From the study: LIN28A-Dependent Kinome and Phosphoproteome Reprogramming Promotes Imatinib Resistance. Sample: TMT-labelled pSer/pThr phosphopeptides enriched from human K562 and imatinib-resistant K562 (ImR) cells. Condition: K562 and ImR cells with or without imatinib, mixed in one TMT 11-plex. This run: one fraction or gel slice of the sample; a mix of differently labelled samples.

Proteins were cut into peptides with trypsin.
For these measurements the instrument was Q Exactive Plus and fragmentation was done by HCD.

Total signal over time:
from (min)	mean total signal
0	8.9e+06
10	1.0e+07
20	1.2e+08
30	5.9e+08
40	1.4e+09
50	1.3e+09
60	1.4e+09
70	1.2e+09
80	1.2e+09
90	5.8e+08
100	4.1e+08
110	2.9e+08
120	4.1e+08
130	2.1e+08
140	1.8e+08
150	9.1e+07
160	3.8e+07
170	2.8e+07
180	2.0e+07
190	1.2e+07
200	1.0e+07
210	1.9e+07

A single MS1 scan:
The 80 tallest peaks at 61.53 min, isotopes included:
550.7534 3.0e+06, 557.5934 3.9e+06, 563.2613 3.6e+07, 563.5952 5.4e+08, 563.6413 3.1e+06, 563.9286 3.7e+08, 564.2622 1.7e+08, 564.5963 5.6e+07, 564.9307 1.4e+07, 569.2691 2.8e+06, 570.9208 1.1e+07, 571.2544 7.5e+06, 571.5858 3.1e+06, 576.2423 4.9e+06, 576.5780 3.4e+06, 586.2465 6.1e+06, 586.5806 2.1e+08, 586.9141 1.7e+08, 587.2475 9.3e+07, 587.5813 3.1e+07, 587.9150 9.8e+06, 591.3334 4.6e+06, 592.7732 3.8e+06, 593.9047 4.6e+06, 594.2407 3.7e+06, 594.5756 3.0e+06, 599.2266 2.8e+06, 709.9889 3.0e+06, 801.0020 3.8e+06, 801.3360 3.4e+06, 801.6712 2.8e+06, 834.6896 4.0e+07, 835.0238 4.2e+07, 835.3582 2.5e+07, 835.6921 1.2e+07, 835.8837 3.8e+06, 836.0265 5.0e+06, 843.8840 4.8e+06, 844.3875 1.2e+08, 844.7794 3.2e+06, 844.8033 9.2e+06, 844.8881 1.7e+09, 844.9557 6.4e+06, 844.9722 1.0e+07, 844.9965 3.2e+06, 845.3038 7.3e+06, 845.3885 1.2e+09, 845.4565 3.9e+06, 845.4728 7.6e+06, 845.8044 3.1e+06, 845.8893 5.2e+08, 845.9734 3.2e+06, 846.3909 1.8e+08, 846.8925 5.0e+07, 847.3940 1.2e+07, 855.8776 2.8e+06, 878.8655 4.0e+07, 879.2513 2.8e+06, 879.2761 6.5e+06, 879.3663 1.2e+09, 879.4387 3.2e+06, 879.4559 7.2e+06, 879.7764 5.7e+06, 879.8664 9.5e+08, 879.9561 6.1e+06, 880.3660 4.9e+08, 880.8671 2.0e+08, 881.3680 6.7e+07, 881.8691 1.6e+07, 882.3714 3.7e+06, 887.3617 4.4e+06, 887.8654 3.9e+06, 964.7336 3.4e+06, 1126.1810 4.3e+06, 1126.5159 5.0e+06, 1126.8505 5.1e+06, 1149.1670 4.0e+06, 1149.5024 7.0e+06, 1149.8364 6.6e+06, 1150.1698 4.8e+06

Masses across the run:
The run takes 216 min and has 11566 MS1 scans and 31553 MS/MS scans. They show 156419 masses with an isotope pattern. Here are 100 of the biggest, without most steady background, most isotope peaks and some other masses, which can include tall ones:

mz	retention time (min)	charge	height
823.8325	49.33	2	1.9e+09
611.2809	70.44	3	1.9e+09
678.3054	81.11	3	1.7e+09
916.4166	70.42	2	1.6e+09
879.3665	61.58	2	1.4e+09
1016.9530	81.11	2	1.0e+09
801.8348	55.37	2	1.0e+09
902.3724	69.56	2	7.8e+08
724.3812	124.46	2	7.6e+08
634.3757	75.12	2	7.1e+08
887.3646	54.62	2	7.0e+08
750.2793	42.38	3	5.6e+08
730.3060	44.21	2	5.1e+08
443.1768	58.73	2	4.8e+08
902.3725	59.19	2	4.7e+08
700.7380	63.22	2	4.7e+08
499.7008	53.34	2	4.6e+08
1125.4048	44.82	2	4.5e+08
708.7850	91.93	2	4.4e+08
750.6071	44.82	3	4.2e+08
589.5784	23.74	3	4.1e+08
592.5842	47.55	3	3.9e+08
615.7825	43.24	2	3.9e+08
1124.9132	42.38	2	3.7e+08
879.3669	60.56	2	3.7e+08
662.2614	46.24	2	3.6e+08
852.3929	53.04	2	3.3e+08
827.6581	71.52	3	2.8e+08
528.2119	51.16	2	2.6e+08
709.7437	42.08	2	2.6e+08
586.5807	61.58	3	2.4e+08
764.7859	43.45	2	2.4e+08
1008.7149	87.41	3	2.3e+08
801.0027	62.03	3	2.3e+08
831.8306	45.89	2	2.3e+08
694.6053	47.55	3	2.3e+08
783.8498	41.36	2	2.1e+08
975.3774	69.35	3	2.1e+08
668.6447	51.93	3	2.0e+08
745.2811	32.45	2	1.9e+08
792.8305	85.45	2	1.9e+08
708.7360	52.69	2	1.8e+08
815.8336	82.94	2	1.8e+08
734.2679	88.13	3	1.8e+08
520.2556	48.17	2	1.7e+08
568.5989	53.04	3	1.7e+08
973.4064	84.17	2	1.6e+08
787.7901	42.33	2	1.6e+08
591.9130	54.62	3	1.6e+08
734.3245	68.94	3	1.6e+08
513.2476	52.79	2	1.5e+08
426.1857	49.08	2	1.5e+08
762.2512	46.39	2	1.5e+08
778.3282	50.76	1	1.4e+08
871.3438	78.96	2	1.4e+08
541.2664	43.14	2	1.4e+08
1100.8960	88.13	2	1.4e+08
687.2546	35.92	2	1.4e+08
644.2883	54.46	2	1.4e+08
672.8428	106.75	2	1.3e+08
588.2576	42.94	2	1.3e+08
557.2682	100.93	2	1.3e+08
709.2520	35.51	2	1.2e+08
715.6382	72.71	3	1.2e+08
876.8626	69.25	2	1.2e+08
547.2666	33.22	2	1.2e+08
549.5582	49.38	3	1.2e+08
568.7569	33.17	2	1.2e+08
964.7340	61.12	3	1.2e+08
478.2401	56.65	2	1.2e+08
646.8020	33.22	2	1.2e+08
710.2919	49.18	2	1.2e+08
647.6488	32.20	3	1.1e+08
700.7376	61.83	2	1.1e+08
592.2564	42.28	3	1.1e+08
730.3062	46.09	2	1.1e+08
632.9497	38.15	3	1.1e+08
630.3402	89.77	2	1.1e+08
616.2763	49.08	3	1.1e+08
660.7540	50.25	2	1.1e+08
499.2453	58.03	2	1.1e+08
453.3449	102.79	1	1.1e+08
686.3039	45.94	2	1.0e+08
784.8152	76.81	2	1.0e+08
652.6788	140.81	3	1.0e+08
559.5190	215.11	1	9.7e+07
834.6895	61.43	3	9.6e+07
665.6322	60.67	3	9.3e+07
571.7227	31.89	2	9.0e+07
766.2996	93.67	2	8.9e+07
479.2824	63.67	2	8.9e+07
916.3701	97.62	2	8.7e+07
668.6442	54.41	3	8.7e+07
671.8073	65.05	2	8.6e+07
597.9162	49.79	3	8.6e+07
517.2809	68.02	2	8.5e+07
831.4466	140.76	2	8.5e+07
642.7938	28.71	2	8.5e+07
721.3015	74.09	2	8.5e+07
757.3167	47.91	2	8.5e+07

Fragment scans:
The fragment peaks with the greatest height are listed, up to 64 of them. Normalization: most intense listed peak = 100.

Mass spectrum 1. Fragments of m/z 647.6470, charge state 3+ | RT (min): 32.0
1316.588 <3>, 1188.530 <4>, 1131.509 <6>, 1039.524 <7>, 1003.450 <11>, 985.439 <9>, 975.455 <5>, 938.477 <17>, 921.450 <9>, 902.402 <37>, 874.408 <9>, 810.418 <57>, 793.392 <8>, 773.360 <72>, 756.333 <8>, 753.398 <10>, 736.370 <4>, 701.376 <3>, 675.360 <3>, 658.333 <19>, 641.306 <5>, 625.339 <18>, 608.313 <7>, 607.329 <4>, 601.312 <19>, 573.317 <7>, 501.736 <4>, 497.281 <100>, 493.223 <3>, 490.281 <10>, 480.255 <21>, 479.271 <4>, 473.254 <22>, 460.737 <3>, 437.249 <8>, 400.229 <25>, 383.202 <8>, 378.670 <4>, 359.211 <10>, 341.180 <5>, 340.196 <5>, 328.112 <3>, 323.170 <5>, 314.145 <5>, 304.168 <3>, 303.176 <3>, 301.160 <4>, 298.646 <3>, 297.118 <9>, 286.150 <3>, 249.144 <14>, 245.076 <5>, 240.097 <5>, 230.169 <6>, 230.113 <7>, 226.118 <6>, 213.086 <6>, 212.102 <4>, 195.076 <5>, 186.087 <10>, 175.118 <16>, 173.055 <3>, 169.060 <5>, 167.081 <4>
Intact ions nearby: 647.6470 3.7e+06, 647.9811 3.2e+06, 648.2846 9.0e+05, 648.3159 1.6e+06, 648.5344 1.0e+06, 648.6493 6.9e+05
Top hit: [TMT6plex]-ENQGDETQGQQPPQR
Confidence: 0.99
Protein: Y-box-binding protein 1 (YBX1, P67809)
Interpreted peaks: 173.055 is int(GD) | 175.118 is y1 | 186.087 is int(QG) | 212.102 is int(TQ-H2O) | 226.118 is int(QP) | 230.113 is int(TQ) | 230.169 is cleaved tag | 245.076 is int(DE) | 249.144 is y4²⁺ | 286.150 is y2-NH3 | 303.176 is y2 | 314.145 is int(QGQ) | 323.170 is int(QPP) | 359.211 is b1 | 383.202 is y3-NH3 | 400.229 is y3 | 473.254 is b2 | 479.271 is y4-H2O | 480.255 is y4-NH3 | 497.281 is y4 | 573.317 is a3 | 601.312 is b3 | 608.313 is y5-NH3 | 625.339 is y5 | 641.306 is b4-NH3 | 658.333 is b4 | 736.370 is y6-NH3 | 753.398 is y6 | 756.333 is b5-NH3 | 773.360 is b5 | 793.392 is y7-NH3 | 810.418 is y7 | 874.408 is a6 | 902.402 is b6 | 921.450 is y8-NH3 | 938.477 is y8 | 975.455 is a7 | 985.439 is b7-H2O | 1003.450 is b7 | 1039.524 is y9 | 1131.509 is b8 | 1188.530 is b9 | 1316.588 is b10

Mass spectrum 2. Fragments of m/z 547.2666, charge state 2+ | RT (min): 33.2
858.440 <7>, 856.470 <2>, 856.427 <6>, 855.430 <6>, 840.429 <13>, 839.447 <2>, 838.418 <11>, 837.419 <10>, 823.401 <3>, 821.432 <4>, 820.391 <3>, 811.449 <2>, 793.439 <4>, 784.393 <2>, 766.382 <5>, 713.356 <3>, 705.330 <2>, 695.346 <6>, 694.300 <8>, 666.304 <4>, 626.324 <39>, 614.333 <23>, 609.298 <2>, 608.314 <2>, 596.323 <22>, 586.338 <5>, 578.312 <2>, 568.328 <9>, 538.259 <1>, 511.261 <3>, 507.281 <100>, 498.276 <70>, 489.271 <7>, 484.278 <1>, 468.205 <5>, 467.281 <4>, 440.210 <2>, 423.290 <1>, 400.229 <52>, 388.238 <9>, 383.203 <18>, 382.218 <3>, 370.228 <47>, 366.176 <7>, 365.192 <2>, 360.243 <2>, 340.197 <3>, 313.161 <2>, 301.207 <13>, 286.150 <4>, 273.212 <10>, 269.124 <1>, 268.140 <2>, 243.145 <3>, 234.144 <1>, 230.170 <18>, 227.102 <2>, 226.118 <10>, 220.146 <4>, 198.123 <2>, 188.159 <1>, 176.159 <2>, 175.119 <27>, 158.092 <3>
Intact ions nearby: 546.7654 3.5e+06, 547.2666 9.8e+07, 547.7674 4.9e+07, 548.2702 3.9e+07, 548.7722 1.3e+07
Top hit: [TMT6plex]-AS[Phospho]PEPQR
Confidence: 0.99
Protein: Large proline-rich protein BAG6 (BAG6, P46379)
Interpreted peaks: 158.092 is y1-NH3 | 175.119 is y1 | 198.123 is int(PQ-CO) | 226.118 is int(PQ) | 227.102 is int(PE) | 230.170 is cleaved tag | 273.212 is a1 | 286.150 is y2-NH3 | 301.207 is b1 | 370.228 is b2-H3PO4 | 382.218 is y3-H2O | 383.203 is y3-NH3 | 400.229 is y3 | 440.210 is a2 | 467.281 is b3-H3PO4 | 468.205 is b2 | 498.276 is prec-H3PO4²⁺ | 511.261 is y4-H2O | 538.259 is prec-H2O²⁺ | 596.323 is b4-H3PO4 | 608.314 is y5-H2O | 609.298 is y5-NH3 | 626.324 is y5 | 666.304 is a4 | 694.300 is b4 | 695.346 is y6-H3PO4 | 821.432 is b6-H3PO4

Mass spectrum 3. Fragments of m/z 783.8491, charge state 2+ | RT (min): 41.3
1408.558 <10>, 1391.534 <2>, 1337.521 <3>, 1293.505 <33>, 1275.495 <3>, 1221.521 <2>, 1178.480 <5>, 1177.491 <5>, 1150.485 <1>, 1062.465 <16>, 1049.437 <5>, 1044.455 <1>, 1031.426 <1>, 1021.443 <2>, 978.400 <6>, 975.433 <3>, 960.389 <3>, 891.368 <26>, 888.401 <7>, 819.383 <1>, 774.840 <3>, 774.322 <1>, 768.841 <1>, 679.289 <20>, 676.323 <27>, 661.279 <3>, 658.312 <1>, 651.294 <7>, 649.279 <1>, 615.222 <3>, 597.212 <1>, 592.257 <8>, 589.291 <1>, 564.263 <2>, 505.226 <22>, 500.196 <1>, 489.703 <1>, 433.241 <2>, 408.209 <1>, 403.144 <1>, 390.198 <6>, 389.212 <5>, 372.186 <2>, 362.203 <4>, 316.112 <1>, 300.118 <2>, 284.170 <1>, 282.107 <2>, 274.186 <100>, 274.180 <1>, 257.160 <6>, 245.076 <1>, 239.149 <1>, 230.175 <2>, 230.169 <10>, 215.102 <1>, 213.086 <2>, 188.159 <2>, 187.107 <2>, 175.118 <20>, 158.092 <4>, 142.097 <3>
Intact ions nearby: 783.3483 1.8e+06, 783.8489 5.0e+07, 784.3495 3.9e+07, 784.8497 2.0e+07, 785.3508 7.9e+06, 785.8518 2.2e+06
Top hit: [TMT6plex]-C[Carbamidomethyl]DSSPDSAEDVR
Confidence: 0.99
Protein: Alpha-2-HS-glycoprotein (AHSG, P12763, Bos taurus), a common contaminant
Interpreted peaks: 158.092 is y1-NH3 | 175.118 is y1 | 187.107 is int(DV-CO) | 213.086 is int(PD) | 215.102 is int(DV) | 230.169 is cleaved tag | 245.076 is int(ED) | 257.160 is y2-NH3 | 274.186 is y2 | 282.107 is int(SPD-H2O) | 300.118 is int(SPD) | 316.112 is int(AED) | 362.203 is a1 | 372.186 is y3-NH3 | 389.212 is y3 | 390.198 is b1 | 403.144 is int(DSAE) | 500.196 is int(PDSAE) | 505.226 is b2 | 564.263 is a3 | 589.291 is y5 | 592.257 is b3 | 615.222 is int(PDSAED) | 651.294 is a4 | 658.312 is y6-H2O | 661.279 is b4-H2O | 676.323 is y6 | 679.289 is b4 | 774.322 is y7-NH3 | 774.840 is prec-H2O²⁺ | 888.401 is y8 | 891.368 is b6 | 960.389 is b7-H2O | 975.433 is y9 | 978.400 is b7 | 1021.443 is a8 | 1031.426 is b8-H2O | 1044.455 is y10-H2O | 1049.437 is b8 | 1062.465 is y10 | 1150.485 is a9 | 1177.491 is y11 | 1178.480 is b9 | 1275.495 is b10-H2O | 1293.505 is b10

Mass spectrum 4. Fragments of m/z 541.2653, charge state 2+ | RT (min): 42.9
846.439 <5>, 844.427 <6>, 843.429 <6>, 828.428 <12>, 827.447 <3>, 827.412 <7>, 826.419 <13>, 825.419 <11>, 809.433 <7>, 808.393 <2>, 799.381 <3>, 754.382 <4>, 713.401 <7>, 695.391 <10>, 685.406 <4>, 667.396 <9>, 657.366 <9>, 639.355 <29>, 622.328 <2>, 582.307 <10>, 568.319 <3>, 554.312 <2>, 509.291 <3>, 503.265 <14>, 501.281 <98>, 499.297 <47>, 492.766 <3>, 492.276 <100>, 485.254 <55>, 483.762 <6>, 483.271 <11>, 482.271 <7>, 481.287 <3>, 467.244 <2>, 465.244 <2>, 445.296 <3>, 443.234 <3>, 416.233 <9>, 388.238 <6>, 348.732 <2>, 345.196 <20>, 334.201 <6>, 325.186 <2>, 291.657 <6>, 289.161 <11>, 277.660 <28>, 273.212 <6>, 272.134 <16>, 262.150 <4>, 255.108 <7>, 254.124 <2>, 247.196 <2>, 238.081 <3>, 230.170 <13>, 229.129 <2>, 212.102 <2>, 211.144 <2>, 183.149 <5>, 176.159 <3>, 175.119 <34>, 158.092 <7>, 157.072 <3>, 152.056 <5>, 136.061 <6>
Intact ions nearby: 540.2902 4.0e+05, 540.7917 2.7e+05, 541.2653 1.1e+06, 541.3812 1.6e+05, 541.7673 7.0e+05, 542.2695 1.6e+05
Top hit: [TMT6plex]-DAS[Phospho]PINR
Confidence: 0.99
Protein: Serine/threonine-protein kinase PRP4 homolog (PRP4K, Q13523)
Interpreted peaks: 158.092 is y1-NH3 | 175.119 is y1 | 183.149 is int(PI-CO) | 211.144 is int(PI) | 230.170 is cleaved tag | 272.134 is y2-NH3 | 289.161 is y2 | 325.186 is int(PIN) | 345.196 is b1 | 388.238 is a2 | 416.233 is b2 | 481.287 is y4-H2O | 482.271 is y4-NH3 | 485.254 is b3-H3PO4 | 492.276 is prec-H3PO4²⁺ | 499.297 is y4 | 568.319 is y5-H3PO4 | 582.307 is b4-H3PO4 | 639.355 is y6-H3PO4 | 695.391 is b5-H3PO4 | 809.433 is b6-H3PO4

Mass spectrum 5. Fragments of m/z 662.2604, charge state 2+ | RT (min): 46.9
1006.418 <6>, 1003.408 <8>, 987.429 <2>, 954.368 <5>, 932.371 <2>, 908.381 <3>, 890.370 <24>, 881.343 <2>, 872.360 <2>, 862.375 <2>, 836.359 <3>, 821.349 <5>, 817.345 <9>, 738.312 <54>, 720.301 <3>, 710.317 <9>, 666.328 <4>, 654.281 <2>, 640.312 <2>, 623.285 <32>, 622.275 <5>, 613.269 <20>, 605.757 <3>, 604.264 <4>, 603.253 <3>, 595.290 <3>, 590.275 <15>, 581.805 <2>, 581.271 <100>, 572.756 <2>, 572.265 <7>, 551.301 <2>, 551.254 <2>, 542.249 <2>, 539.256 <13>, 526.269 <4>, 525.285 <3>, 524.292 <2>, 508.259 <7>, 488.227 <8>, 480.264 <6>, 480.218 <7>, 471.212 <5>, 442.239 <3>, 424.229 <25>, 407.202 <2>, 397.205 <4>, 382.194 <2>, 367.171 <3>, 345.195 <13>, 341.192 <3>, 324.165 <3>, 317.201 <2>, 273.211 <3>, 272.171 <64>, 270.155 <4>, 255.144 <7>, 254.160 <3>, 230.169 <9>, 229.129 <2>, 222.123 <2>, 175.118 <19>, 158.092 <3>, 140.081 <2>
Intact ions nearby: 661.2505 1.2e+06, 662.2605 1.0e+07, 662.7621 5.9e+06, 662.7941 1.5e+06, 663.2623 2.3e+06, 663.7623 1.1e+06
Top hit: [TMT6plex]-DYDDM[Oxidation]S[Phospho]PR
Confidence: 0.99
Protein: Heterogeneous nuclear ribonucleoprotein K (HNRNPK, P61978)
Interpreted peaks: 158.092 is y1-NH3 | 175.118 is y1 | 230.169 is cleaved tag | 254.160 is y2-H2O | 255.144 is y2-NH3 | 272.171 is y2 | 317.201 is a1 | 341.192 is y3-H3PO4 | 345.195 is b1 | 480.264 is a2 | 488.227 is y4-H3PO4 | 508.259 is b2 | 595.290 is a3 | 603.253 is y5-H3PO4 | 613.269 is prec-H3PO4²⁺ | 623.285 is b3 | 710.317 is a4 | 720.301 is b4-H2O | 738.312 is b4 | 821.349 is b5-CH4SO | 881.343 is y7-H3PO4 | 954.368 is b6-H3PO4

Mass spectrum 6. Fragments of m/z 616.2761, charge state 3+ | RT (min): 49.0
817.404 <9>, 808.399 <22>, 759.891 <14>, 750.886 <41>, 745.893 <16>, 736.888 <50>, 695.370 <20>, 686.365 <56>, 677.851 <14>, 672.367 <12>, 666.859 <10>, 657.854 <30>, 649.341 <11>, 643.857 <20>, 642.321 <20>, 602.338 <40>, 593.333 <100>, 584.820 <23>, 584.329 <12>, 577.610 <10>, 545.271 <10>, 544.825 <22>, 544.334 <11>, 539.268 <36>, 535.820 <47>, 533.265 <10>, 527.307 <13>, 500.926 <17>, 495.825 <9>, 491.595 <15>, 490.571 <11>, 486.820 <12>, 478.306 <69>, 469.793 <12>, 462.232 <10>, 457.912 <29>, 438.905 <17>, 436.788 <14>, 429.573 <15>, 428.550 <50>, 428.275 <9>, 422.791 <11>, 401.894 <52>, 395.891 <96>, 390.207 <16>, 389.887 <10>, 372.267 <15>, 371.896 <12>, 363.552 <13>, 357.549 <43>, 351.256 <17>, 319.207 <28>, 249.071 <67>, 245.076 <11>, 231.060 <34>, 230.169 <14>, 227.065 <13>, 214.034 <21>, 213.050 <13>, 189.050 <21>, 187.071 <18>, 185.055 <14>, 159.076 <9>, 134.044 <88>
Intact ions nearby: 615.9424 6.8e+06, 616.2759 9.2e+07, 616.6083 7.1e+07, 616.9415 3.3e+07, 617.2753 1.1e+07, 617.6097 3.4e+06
Top hit: [TMT6plex]-K[TMT6plex]RET[Phospho]DDEGEDD
Confidence: 0.99
Protein: Acidic leucine-rich nuclear phosphoprotein 32 family member B (ANP32B, Q92688)
Interpreted peaks: 134.044 is y1 | 159.076 is int(EG-CO) | 187.071 is int(EG) | 227.065 is int(DE-H2O) | 230.169 is cleaved tag | 231.060 is y2-H2O | 245.076 is int(DE) | 249.071 is y2 | 372.267 is b2²⁺ | 428.275 is b3-NH3²⁺ | 436.788 is b3²⁺ | 478.306 is b4-H3PO4²⁺ | 535.820 is b5-H3PO4²⁺ | 593.333 is b6-H3PO4²⁺ | 642.321 is b6²⁺ | 657.854 is b7-H3PO4²⁺ | 686.365 is b8-H3PO4²⁺ | 750.886 is b9-H3PO4²⁺ | 808.399 is b10-H3PO4²⁺

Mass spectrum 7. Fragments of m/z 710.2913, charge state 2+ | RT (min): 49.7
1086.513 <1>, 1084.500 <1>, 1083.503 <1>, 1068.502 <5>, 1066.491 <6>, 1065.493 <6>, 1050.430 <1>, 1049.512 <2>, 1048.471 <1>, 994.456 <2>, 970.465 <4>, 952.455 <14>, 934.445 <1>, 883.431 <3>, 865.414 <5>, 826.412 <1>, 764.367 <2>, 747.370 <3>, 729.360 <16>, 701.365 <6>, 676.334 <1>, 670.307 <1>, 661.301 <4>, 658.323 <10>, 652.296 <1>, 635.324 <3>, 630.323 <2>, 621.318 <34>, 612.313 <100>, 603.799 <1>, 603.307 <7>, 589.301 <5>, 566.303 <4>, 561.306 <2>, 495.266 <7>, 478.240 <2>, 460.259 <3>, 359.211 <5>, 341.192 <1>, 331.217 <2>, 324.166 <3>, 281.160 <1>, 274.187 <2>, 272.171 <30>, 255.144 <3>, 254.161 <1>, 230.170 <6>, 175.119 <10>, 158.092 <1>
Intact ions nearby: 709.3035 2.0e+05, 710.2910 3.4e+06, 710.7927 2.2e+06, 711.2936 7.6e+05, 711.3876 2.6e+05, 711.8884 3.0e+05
Top hit: [TMT6plex]-ETES[Phospho]APGS[Phospho]PR
Confidence: 0.99
Protein: La-related protein 1 (LARP1, Q6PKG0)
Interpreted peaks: 158.092 is y1-NH3 | 175.119 is y1 | 230.170 is cleaved tag | 254.161 is y2-H2O | 255.144 is y2-NH3 | 272.171 is y2 | 331.217 is a1 | 341.192 is y3-H3PO4 | 359.211 is b1 | 460.259 is b2 | 495.266 is y5-H3PO4 | 561.306 is a3 | 566.303 is y6-H3PO4 | 589.301 is b3 | 658.323 is b4-H3PO4 | 661.301 is prec-H3PO4²⁺ | 729.360 is b5-H3PO4 | 826.412 is b6-H3PO4 | 883.431 is b7-H3PO4 | 1050.430 is b8-H3PO4

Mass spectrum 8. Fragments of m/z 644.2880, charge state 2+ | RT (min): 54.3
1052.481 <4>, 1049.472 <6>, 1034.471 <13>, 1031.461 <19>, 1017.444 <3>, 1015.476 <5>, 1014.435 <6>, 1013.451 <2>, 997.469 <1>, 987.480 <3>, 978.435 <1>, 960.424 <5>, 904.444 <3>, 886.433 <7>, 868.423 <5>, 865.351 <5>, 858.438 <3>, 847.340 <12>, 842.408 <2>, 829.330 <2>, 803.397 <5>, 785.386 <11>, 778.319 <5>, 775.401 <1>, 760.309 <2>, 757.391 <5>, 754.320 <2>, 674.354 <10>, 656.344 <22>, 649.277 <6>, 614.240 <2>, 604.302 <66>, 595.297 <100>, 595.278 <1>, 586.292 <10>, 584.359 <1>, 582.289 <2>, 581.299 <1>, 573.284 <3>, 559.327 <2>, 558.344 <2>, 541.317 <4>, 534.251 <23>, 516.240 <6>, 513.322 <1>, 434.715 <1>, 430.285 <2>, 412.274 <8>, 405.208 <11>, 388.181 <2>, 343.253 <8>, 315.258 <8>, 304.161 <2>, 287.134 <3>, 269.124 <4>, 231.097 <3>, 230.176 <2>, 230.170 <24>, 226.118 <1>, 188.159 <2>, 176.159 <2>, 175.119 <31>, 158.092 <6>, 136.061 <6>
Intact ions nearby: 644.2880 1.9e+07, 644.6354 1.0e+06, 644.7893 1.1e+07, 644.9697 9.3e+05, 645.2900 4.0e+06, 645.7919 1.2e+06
Top hit: [TMT6plex]-IS[Phospho]EDETER
Confidence: 0.99
Protein: Apoptotic chromatin condensation inducer in the nucleus (ACIN1, Q9UKV3)
Interpreted peaks: 158.092 is y1-NH3 | 175.119 is y1 | 230.170 is cleaved tag | 231.097 is int(ET) | 287.134 is y2-NH3 | 304.161 is y2 | 315.258 is a1 | 343.253 is b1 | 388.181 is y3-NH3 | 405.208 is y3 | 412.274 is b2-H3PO4 | 516.240 is y4-H2O | 534.251 is y4 | 541.317 is b3-H3PO4 | 595.297 is prec-H3PO4²⁺ | 649.277 is y5 | 656.344 is b4-H3PO4 | 754.320 is b4 | 760.309 is y6-H2O | 778.319 is y6 | 785.386 is b5-H3PO4 | 847.340 is y7-H3PO4 | 865.351 is b5-H2O | 886.433 is b6-H3PO4 | 1015.476 is b7-H3PO4

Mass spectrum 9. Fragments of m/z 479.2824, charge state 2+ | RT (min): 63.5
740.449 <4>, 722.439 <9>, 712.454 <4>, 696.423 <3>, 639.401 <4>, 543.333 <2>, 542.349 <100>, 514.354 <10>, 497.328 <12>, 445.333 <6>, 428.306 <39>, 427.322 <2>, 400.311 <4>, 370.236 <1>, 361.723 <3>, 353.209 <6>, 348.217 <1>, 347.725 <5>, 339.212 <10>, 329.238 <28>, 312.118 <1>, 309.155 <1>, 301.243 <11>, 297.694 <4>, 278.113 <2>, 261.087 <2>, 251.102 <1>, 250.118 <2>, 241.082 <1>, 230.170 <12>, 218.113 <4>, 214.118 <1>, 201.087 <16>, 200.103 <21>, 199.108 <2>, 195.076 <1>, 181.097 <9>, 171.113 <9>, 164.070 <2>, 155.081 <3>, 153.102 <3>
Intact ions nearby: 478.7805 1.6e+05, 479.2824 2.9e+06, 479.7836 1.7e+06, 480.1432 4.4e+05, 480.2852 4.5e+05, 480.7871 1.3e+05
Top hit: [TMT6plex]-VVNPTQA
Confidence: 0.98
Protein: Alpha-1-antiproteinase (SERPINA1, P34955, Bos taurus), a common contaminant
Interpreted peaks: 171.113 is int(PT-CO) | 181.097 is int(PT-H2O) | 199.108 is int(PT) | 200.103 is y2-H2O | 201.087 is y2-NH3 | 214.118 is int(VN) | 218.113 is y2 | 230.170 is cleaved tag | 301.243 is a1 | 329.238 is b1 | 400.311 is a2 | 428.306 is b2 | 514.354 is a3 | 542.349 is b3 | 639.401 is b4 | 712.454 is a5 | 722.439 is b5-H2O | 740.449 is b5

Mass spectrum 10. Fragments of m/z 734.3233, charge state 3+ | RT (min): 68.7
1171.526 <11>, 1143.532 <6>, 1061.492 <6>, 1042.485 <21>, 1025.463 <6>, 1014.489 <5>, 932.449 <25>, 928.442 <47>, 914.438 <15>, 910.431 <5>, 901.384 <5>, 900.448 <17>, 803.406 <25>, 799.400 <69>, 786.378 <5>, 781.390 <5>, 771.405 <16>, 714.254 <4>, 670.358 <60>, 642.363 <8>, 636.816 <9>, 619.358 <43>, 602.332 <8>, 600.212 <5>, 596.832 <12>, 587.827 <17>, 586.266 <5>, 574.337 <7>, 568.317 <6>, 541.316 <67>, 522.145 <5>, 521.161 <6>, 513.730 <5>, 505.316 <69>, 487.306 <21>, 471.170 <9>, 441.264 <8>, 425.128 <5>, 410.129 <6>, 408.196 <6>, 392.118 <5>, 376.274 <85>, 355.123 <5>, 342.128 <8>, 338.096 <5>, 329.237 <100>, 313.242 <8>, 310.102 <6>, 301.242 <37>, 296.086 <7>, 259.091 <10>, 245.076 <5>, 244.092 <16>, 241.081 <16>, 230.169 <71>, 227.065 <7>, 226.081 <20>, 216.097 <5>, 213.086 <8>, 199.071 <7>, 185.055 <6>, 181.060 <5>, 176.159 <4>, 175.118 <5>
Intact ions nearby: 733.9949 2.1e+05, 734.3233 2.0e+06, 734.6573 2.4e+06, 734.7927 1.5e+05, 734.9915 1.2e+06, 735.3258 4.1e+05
Top hit: [TMT6plex]-VPDEEENEES[Phospho]DNEK[TMT6plex]
Confidence: 0.99
Protein: DNA topoisomerase 2-alpha (TOP2A, P11388)
Interpreted peaks: 213.086 is int(PD) | 216.097 is int(EN-CO) | 226.081 is int(EN-H2O) | 227.065 is int(DE-H2O) | 230.169 is cleaved tag | 241.081 is int(EE-H2O) | 244.092 is int(EN) | 245.076 is int(DE) | 259.091 is int(EE) | 301.242 is a1 | 329.237 is b1 | 342.128 is int(PDE) | 376.274 is y1 | 471.170 is int(PDEE) | 487.306 is y2-H2O | 505.316 is y2 | 541.316 is b3 | 600.212 is int(PDEEE) | 602.332 is y3-NH3 | 619.358 is y3 | 642.363 is a4 | 670.358 is b4 | 714.254 is int(PDEEEN) | 771.405 is a5 | 781.390 is b5-H2O | 799.400 is b5 | 803.406 is y5-H3PO4 | 900.448 is a6 | 901.384 is y5 | 910.431 is b6-H2O | 928.442 is b6 | 932.449 is y6-H3PO4 | 1014.489 is a7 | 1025.463 is b7-NH3 | 1042.485 is b7 | 1061.492 is y7-H3PO4 | 1143.532 is a8 | 1171.526 is b8

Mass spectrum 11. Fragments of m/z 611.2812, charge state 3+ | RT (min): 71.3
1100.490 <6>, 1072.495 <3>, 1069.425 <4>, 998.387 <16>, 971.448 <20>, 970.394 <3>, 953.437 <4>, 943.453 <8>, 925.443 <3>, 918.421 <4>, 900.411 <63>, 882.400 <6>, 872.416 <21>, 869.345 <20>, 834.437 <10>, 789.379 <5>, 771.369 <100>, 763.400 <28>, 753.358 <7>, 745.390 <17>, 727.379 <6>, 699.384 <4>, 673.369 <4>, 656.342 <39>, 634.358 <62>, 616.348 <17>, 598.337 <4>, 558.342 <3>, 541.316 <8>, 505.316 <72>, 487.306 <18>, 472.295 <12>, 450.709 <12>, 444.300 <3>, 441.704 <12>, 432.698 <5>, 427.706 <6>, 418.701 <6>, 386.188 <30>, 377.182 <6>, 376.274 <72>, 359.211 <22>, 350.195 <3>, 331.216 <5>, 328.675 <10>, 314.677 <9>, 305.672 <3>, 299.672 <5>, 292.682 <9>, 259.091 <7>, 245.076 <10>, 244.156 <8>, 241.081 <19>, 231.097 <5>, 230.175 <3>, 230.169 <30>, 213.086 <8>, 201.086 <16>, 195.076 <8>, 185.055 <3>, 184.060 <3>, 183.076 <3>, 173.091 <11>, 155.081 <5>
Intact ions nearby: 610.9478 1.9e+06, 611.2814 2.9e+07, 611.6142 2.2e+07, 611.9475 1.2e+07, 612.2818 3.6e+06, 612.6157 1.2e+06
Top hit: [TMT6plex]-EIS[Phospho]DDEAEEEK[TMT6plex]
Confidence: 0.99
Protein: Heat shock protein HSP 90-beta (HSP90AB1, P08238) (or a close relative)
Interpreted peaks: 173.091 is int(EA-CO) | 183.076 is int(EA-H2O) | 201.086 is int(EA) | 230.169 is cleaved tag | 231.097 is int(EE-CO) | 241.081 is int(EE-H2O) | 244.156 is y2-H2O²⁺ | 245.076 is int(DE) | 259.091 is int(EE) | 331.216 is a1 | 359.211 is b1 | 376.274 is y1 | 444.300 is a2 | 472.295 is b2 | 487.306 is y2-H2O | 505.316 is y2 | 541.316 is b3-H3PO4 | 616.348 is y3-H2O | 634.358 is y3 | 656.342 is b4-H3PO4 | 745.390 is y4-H2O | 763.400 is y4 | 771.369 is b5-H3PO4 | 834.437 is y5 | 869.345 is b5 | 900.411 is b6-H3PO4 | 970.394 is a6 | 971.448 is b7-H3PO4 | 998.387 is b6 | 1069.425 is b7 | 1100.490 is b8-H3PO4

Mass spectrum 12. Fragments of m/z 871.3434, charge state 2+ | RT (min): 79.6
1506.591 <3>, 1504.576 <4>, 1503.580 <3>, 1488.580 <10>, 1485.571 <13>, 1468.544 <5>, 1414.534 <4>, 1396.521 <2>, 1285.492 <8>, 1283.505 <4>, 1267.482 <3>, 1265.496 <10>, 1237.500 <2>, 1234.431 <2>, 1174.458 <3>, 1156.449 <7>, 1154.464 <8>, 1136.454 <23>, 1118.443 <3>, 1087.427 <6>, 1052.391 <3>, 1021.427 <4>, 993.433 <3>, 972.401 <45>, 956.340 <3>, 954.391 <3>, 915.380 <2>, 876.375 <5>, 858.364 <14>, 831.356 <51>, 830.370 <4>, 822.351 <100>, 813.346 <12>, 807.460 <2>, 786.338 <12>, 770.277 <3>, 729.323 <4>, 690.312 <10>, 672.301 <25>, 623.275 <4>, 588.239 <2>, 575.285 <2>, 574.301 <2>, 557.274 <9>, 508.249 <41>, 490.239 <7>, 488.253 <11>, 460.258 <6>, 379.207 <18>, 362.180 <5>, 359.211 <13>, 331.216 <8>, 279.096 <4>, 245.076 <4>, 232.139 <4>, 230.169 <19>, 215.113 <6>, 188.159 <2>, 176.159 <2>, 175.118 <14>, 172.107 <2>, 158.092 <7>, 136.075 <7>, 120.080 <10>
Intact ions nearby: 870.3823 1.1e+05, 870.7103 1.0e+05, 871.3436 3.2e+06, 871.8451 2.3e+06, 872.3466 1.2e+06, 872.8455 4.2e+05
Top hit: [TMT6plex]-EES[Phospho]DGEYDEFGR
Confidence: 0.99
Protein: Zinc finger Ran-binding domain-containing protein 2 (ZRANB2, O95218)
Interpreted peaks: 120.080 is imm(F) | 136.075 is imm(Y) | 158.092 is y1-NH3 | 175.118 is y1 | 215.113 is y2-NH3 | 230.169 is cleaved tag | 232.139 is y2 | 245.076 is int(DE) | 279.096 is int(YD) | 331.216 is a1 | 359.211 is b1 | 362.180 is y3-NH3 | 379.207 is y3 | 460.258 is a2 | 488.253 is b2 | 490.239 is y4-H2O | 508.249 is y4 | 557.274 is b3-H3PO4 | 623.275 is y5 | 672.301 is b4-H3PO4 | 729.323 is b5-H3PO4 | 770.277 is b4 | 786.338 is y6 | 822.351 is prec-H3PO4²⁺ | 858.364 is b6-H3PO4 | 915.380 is y7 | 954.391 is y8-H2O | 956.340 is b6 | 972.401 is y8 | 1021.427 is b7-H3PO4 | 1087.427 is y9 | 1136.454 is b8-H3PO4 | 1156.449 is y10-H3PO4 | 1234.431 is b8 | 1265.496 is b9-H3PO4 | 1285.492 is y11-H3PO4

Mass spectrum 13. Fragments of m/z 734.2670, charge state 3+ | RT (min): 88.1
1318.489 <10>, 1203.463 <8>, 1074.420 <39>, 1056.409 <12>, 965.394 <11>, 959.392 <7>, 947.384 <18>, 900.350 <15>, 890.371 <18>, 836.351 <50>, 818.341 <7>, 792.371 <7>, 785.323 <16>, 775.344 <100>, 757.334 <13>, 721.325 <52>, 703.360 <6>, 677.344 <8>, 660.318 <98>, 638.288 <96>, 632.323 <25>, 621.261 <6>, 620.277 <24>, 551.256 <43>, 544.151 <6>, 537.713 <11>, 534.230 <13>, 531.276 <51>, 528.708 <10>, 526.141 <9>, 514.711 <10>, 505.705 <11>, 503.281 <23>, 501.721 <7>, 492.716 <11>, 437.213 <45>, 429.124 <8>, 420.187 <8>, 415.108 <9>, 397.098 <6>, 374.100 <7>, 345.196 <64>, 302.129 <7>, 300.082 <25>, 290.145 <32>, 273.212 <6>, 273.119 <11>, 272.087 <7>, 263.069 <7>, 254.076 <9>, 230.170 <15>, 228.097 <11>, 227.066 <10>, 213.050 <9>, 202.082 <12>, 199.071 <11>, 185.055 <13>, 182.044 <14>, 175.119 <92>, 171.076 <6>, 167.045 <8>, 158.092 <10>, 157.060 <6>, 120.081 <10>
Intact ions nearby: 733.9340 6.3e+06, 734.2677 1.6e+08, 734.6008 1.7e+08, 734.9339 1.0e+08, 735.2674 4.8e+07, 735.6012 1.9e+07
Top hit: [TMT6plex]-DWEDDS[Phospho]DEDM[Oxidation]SNFDR
Confidence: 0.99
Protein: Prostaglandin E synthase 3 (PTGES3, Q15185)
Interpreted peaks: 120.081 is imm(F) | 158.092 is y1-NH3 | 175.119 is y1 | 202.082 is int(SN) | 230.170 is cleaved tag | 263.069 is int(DM[Oxidation]) | 273.119 is y2-NH3 | 290.145 is y2 | 345.196 is b1 | 420.187 is y3-NH3 | 437.213 is y3 | 503.281 is a2 | 531.276 is b2 | 534.230 is y4-NH3 | 551.256 is y4 | 620.277 is y5-H2O | 621.261 is y5-NH3 | 632.323 is a3 | 638.288 is y5 | 660.318 is b3 | 721.325 is y6-CH4SO | 757.334 is b4-H2O | 775.344 is b4 | 785.323 is y6 | 836.351 is y7-CH4SO | 890.371 is b5 | 900.350 is y7 | 959.392 is b6-H3PO4 | 965.394 is y8-CH4SO | 1074.420 is b7-H3PO4 | 1203.463 is b8-H3PO4 | 1318.489 is b9-H3PO4

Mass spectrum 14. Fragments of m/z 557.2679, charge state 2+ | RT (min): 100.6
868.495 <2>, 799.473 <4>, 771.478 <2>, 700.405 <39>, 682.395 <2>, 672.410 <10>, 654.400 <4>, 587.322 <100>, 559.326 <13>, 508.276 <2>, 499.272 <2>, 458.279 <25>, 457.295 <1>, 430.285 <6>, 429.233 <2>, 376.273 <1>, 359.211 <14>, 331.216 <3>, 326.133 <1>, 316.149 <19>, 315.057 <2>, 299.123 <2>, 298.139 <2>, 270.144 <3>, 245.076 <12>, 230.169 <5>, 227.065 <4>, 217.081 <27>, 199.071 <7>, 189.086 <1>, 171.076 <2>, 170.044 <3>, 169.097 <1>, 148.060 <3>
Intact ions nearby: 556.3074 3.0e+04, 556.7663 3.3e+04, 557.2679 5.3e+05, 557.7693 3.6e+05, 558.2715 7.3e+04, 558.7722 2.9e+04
Top hit: [TMT6plex]-EVELVS[Phospho]E
Confidence: 0.99
Protein: H/ACA ribonucleoprotein complex subunit DKC1 (DKC1, O60832)
Interpreted peaks: 148.060 is y1 | 217.081 is y2-H3PO4 | 230.169 is cleaved tag | 315.057 is y2 | 316.149 is y3-H3PO4 | 331.216 is a1 | 359.211 is b1 | 429.233 is y4-H3PO4 | 430.285 is a2 | 458.279 is b2 | 508.276 is prec-H3PO4²⁺ | 559.326 is a3 | 587.322 is b3 | 672.410 is a4 | 682.395 is b4-H2O | 700.405 is b4 | 771.478 is a5 | 799.473 is b5 | 868.495 is b6-H3PO4

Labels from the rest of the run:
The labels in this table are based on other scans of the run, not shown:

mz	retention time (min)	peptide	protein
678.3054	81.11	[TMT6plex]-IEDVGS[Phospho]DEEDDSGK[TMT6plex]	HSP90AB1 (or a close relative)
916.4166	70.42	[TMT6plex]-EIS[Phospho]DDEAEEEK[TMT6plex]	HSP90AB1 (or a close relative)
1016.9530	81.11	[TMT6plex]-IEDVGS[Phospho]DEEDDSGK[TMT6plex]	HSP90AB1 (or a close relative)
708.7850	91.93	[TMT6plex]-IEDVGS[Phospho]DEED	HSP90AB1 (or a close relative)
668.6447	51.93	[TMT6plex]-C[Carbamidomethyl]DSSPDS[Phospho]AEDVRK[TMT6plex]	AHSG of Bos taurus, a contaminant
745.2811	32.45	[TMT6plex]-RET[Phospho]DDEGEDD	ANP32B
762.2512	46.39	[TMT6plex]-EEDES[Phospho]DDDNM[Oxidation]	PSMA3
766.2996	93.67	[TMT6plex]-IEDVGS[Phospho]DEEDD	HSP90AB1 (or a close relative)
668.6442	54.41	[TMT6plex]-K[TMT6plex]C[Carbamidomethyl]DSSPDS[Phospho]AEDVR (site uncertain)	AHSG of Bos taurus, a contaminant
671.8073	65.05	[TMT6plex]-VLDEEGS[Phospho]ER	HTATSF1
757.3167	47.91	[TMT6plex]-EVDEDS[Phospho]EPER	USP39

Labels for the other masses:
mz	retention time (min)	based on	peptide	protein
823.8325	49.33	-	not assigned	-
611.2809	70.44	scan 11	[TMT6plex]-EIS[Phospho]DDEAEEEK[TMT6plex]	HSP90AB1 (or a close relative)
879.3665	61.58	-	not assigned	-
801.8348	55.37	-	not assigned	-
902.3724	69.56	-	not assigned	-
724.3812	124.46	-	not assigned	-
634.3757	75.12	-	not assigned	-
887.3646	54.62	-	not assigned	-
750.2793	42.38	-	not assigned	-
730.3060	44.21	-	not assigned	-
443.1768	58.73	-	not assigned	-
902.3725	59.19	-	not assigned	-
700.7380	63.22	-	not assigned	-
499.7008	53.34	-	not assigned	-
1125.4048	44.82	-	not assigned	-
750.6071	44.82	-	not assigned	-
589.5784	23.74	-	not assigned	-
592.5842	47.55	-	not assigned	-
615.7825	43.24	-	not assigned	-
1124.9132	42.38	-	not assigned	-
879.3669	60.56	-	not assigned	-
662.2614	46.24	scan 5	[TMT6plex]-DYDDM[Oxidation]S[Phospho]PR	HNRNPK
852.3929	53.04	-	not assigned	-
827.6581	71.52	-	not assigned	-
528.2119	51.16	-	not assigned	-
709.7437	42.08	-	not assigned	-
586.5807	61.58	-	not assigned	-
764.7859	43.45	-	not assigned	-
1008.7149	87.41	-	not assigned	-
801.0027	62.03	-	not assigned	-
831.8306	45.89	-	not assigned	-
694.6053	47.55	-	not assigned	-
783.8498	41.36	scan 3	[TMT6plex]-C[Carbamidomethyl]DSSPDSAEDVR	AHSG of Bos taurus, a contaminant
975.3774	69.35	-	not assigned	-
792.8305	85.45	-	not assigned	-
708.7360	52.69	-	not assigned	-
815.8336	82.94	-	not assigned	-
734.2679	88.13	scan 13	[TMT6plex]-DWEDDS[Phospho]DEDM[Oxidation]SNFDR	PTGES3
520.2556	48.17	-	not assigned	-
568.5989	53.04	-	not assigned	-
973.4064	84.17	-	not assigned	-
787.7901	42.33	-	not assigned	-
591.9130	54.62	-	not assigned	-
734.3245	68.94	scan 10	[TMT6plex]-VPDEEENEES[Phospho]DNEK[TMT6plex]	TOP2A
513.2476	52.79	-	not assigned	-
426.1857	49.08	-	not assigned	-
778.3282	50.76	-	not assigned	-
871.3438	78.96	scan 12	[TMT6plex]-EES[Phospho]DGEYDEFGR	ZRANB2
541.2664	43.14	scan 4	[TMT6plex]-DAS[Phospho]PINR	PRP4K
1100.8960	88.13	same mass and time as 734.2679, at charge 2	[TMT6plex]-DWEDDS[Phospho]DEDM[Oxidation]SNFDR	PTGES3
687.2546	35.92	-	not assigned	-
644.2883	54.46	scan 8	[TMT6plex]-IS[Phospho]EDETER	ACIN1
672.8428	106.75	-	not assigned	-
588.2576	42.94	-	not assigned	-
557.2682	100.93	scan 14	[TMT6plex]-EVELVS[Phospho]E	DKC1
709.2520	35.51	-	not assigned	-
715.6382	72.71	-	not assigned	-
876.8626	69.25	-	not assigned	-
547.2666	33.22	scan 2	[TMT6plex]-AS[Phospho]PEPQR	BAG6
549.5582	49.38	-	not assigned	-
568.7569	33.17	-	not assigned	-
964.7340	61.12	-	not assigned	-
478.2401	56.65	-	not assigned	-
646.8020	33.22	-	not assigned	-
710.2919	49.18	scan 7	[TMT6plex]-ETES[Phospho]APGS[Phospho]PR	LARP1
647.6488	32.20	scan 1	[TMT6plex]-ENQGDETQGQQPPQR	YBX1
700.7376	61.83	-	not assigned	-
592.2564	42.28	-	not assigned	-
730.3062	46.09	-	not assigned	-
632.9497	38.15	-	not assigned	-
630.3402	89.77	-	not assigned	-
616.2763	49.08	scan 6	[TMT6plex]-K[TMT6plex]RET[Phospho]DDEGEDD	ANP32B
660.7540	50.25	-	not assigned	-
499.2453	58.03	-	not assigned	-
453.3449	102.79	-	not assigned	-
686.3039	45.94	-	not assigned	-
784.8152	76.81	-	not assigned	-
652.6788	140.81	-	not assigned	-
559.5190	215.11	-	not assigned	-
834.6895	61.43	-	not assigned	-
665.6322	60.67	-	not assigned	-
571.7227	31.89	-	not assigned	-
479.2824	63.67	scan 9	[TMT6plex]-VVNPTQA	SERPINA1 of Bos taurus, a contaminant
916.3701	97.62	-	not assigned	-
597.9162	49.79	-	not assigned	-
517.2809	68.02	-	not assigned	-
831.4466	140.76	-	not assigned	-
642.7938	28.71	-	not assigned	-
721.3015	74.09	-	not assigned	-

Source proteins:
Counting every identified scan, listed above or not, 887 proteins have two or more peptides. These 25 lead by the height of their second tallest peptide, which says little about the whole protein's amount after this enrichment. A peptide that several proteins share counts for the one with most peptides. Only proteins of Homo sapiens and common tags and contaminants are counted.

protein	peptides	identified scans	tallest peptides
Heat shock protein HSP 90-beta (HSP90AB1, P08238)	30	100	1.9e+09 1.7e+09 4.4e+08
Alpha-2-HS-glycoprotein (AHSG, P12763, Bos taurus), a common contaminant	29	206	2.1e+08 2.0e+08 8.7e+07
Acidic leucine-rich nuclear phosphoprotein 32 family member B (ANP32B, Q92688)	4	16	1.9e+08 1.1e+08 7.2e+07
Y-box-binding protein 1 (YBX1, P67809)	8	38	1.1e+08 8.9e+07 7.9e+07
Nuclear ubiquitous casein and cyclin-dependent kinase substrate 1 (NUCKS1, Q9H1E3)	17	52	2.7e+08 7.6e+07 3.7e+07
Glyceraldehyde-3-phosphate dehydrogenase (GAPDH, P04406)	11	20	7.2e+07 5.0e+07 2.6e+07
Alpha-1-antiproteinase (SERPINA1, P34955, Bos taurus), a common contaminant	19	50	8.9e+07 4.8e+07 4.5e+07
Splicing factor 45 (RBM17, Q96I25)	6	11	7.4e+07 4.6e+07 2.1e+06
Albumin (ALB, P02769, Bos taurus), a common contaminant	43	102	8.0e+07 4.5e+07 4.4e+07
Serine/threonine-protein kinase PRP4 homolog (PRP4K, Q13523)	11	18	1.4e+08 4.5e+07 4.4e+06
Serine/arginine repetitive matrix protein 2 (SRRM2, Q9UQ35)	46	83	4.5e+07 4.1e+07 4.0e+07
17S U2 SnRNP complex component HTATSF1 (HTATSF1, O43719)	8	11	8.6e+07 3.9e+07 8.8e+06
Proteasome subunit alpha type-3 (PSMA3, P25788)	4	8	1.5e+08 3.2e+07 1.1e+06
Heat shock protein HSP 90-alpha (HSP90AA1, P07900)	11	35	1.7e+09 3.1e+07 1.1e+07
RNA polymerase-associated protein LEO1 (LEO1, Q8WVC0)	10	15	7.3e+07 2.9e+07 2.6e+07
Matrin-3 (MATR3, P43243)	9	20	5.1e+07 2.7e+07 1.9e+07
Serine/arginine repetitive matrix protein 1 (SRRM1, Q8IYB3)	18	49	2.9e+07 2.6e+07 1.4e+07
Heterogeneous nuclear ribonucleoprotein U-like protein 2 (HNRNPUL2, Q1KMD3)	3	11	5.2e+07 2.6e+07 7.6e+05
Nucleolar RNA helicase 2 (DDX21, Q9NR30)	12	18	2.8e+07 2.4e+07 5.8e+06
Prothymosin alpha (PTMA, P06454)	3	10	2.5e+07 2.4e+07 1.1e+07
Serine/arginine-rich splicing factor 4 (SRSF4, Q08170)	5	9	4.3e+07 2.4e+07 3.0e+06
Heat shock cognate 71 kDa protein (HSPA8, P11142)	13	34	2.5e+07 1.9e+07 5.5e+06
Serotransferrin (TF, Q29443, Bos taurus), a common contaminant	17	40	3.3e+07 1.8e+07 5.2e+06
Actin, cytoplasmic 2 (ACTG1, P63261) (or a close relative)	14	19	3.4e+07 1.6e+07 3.9e+06
Nucleophosmin (NPM1, P06748)	23	27	2.2e+07 1.5e+07 1.0e+07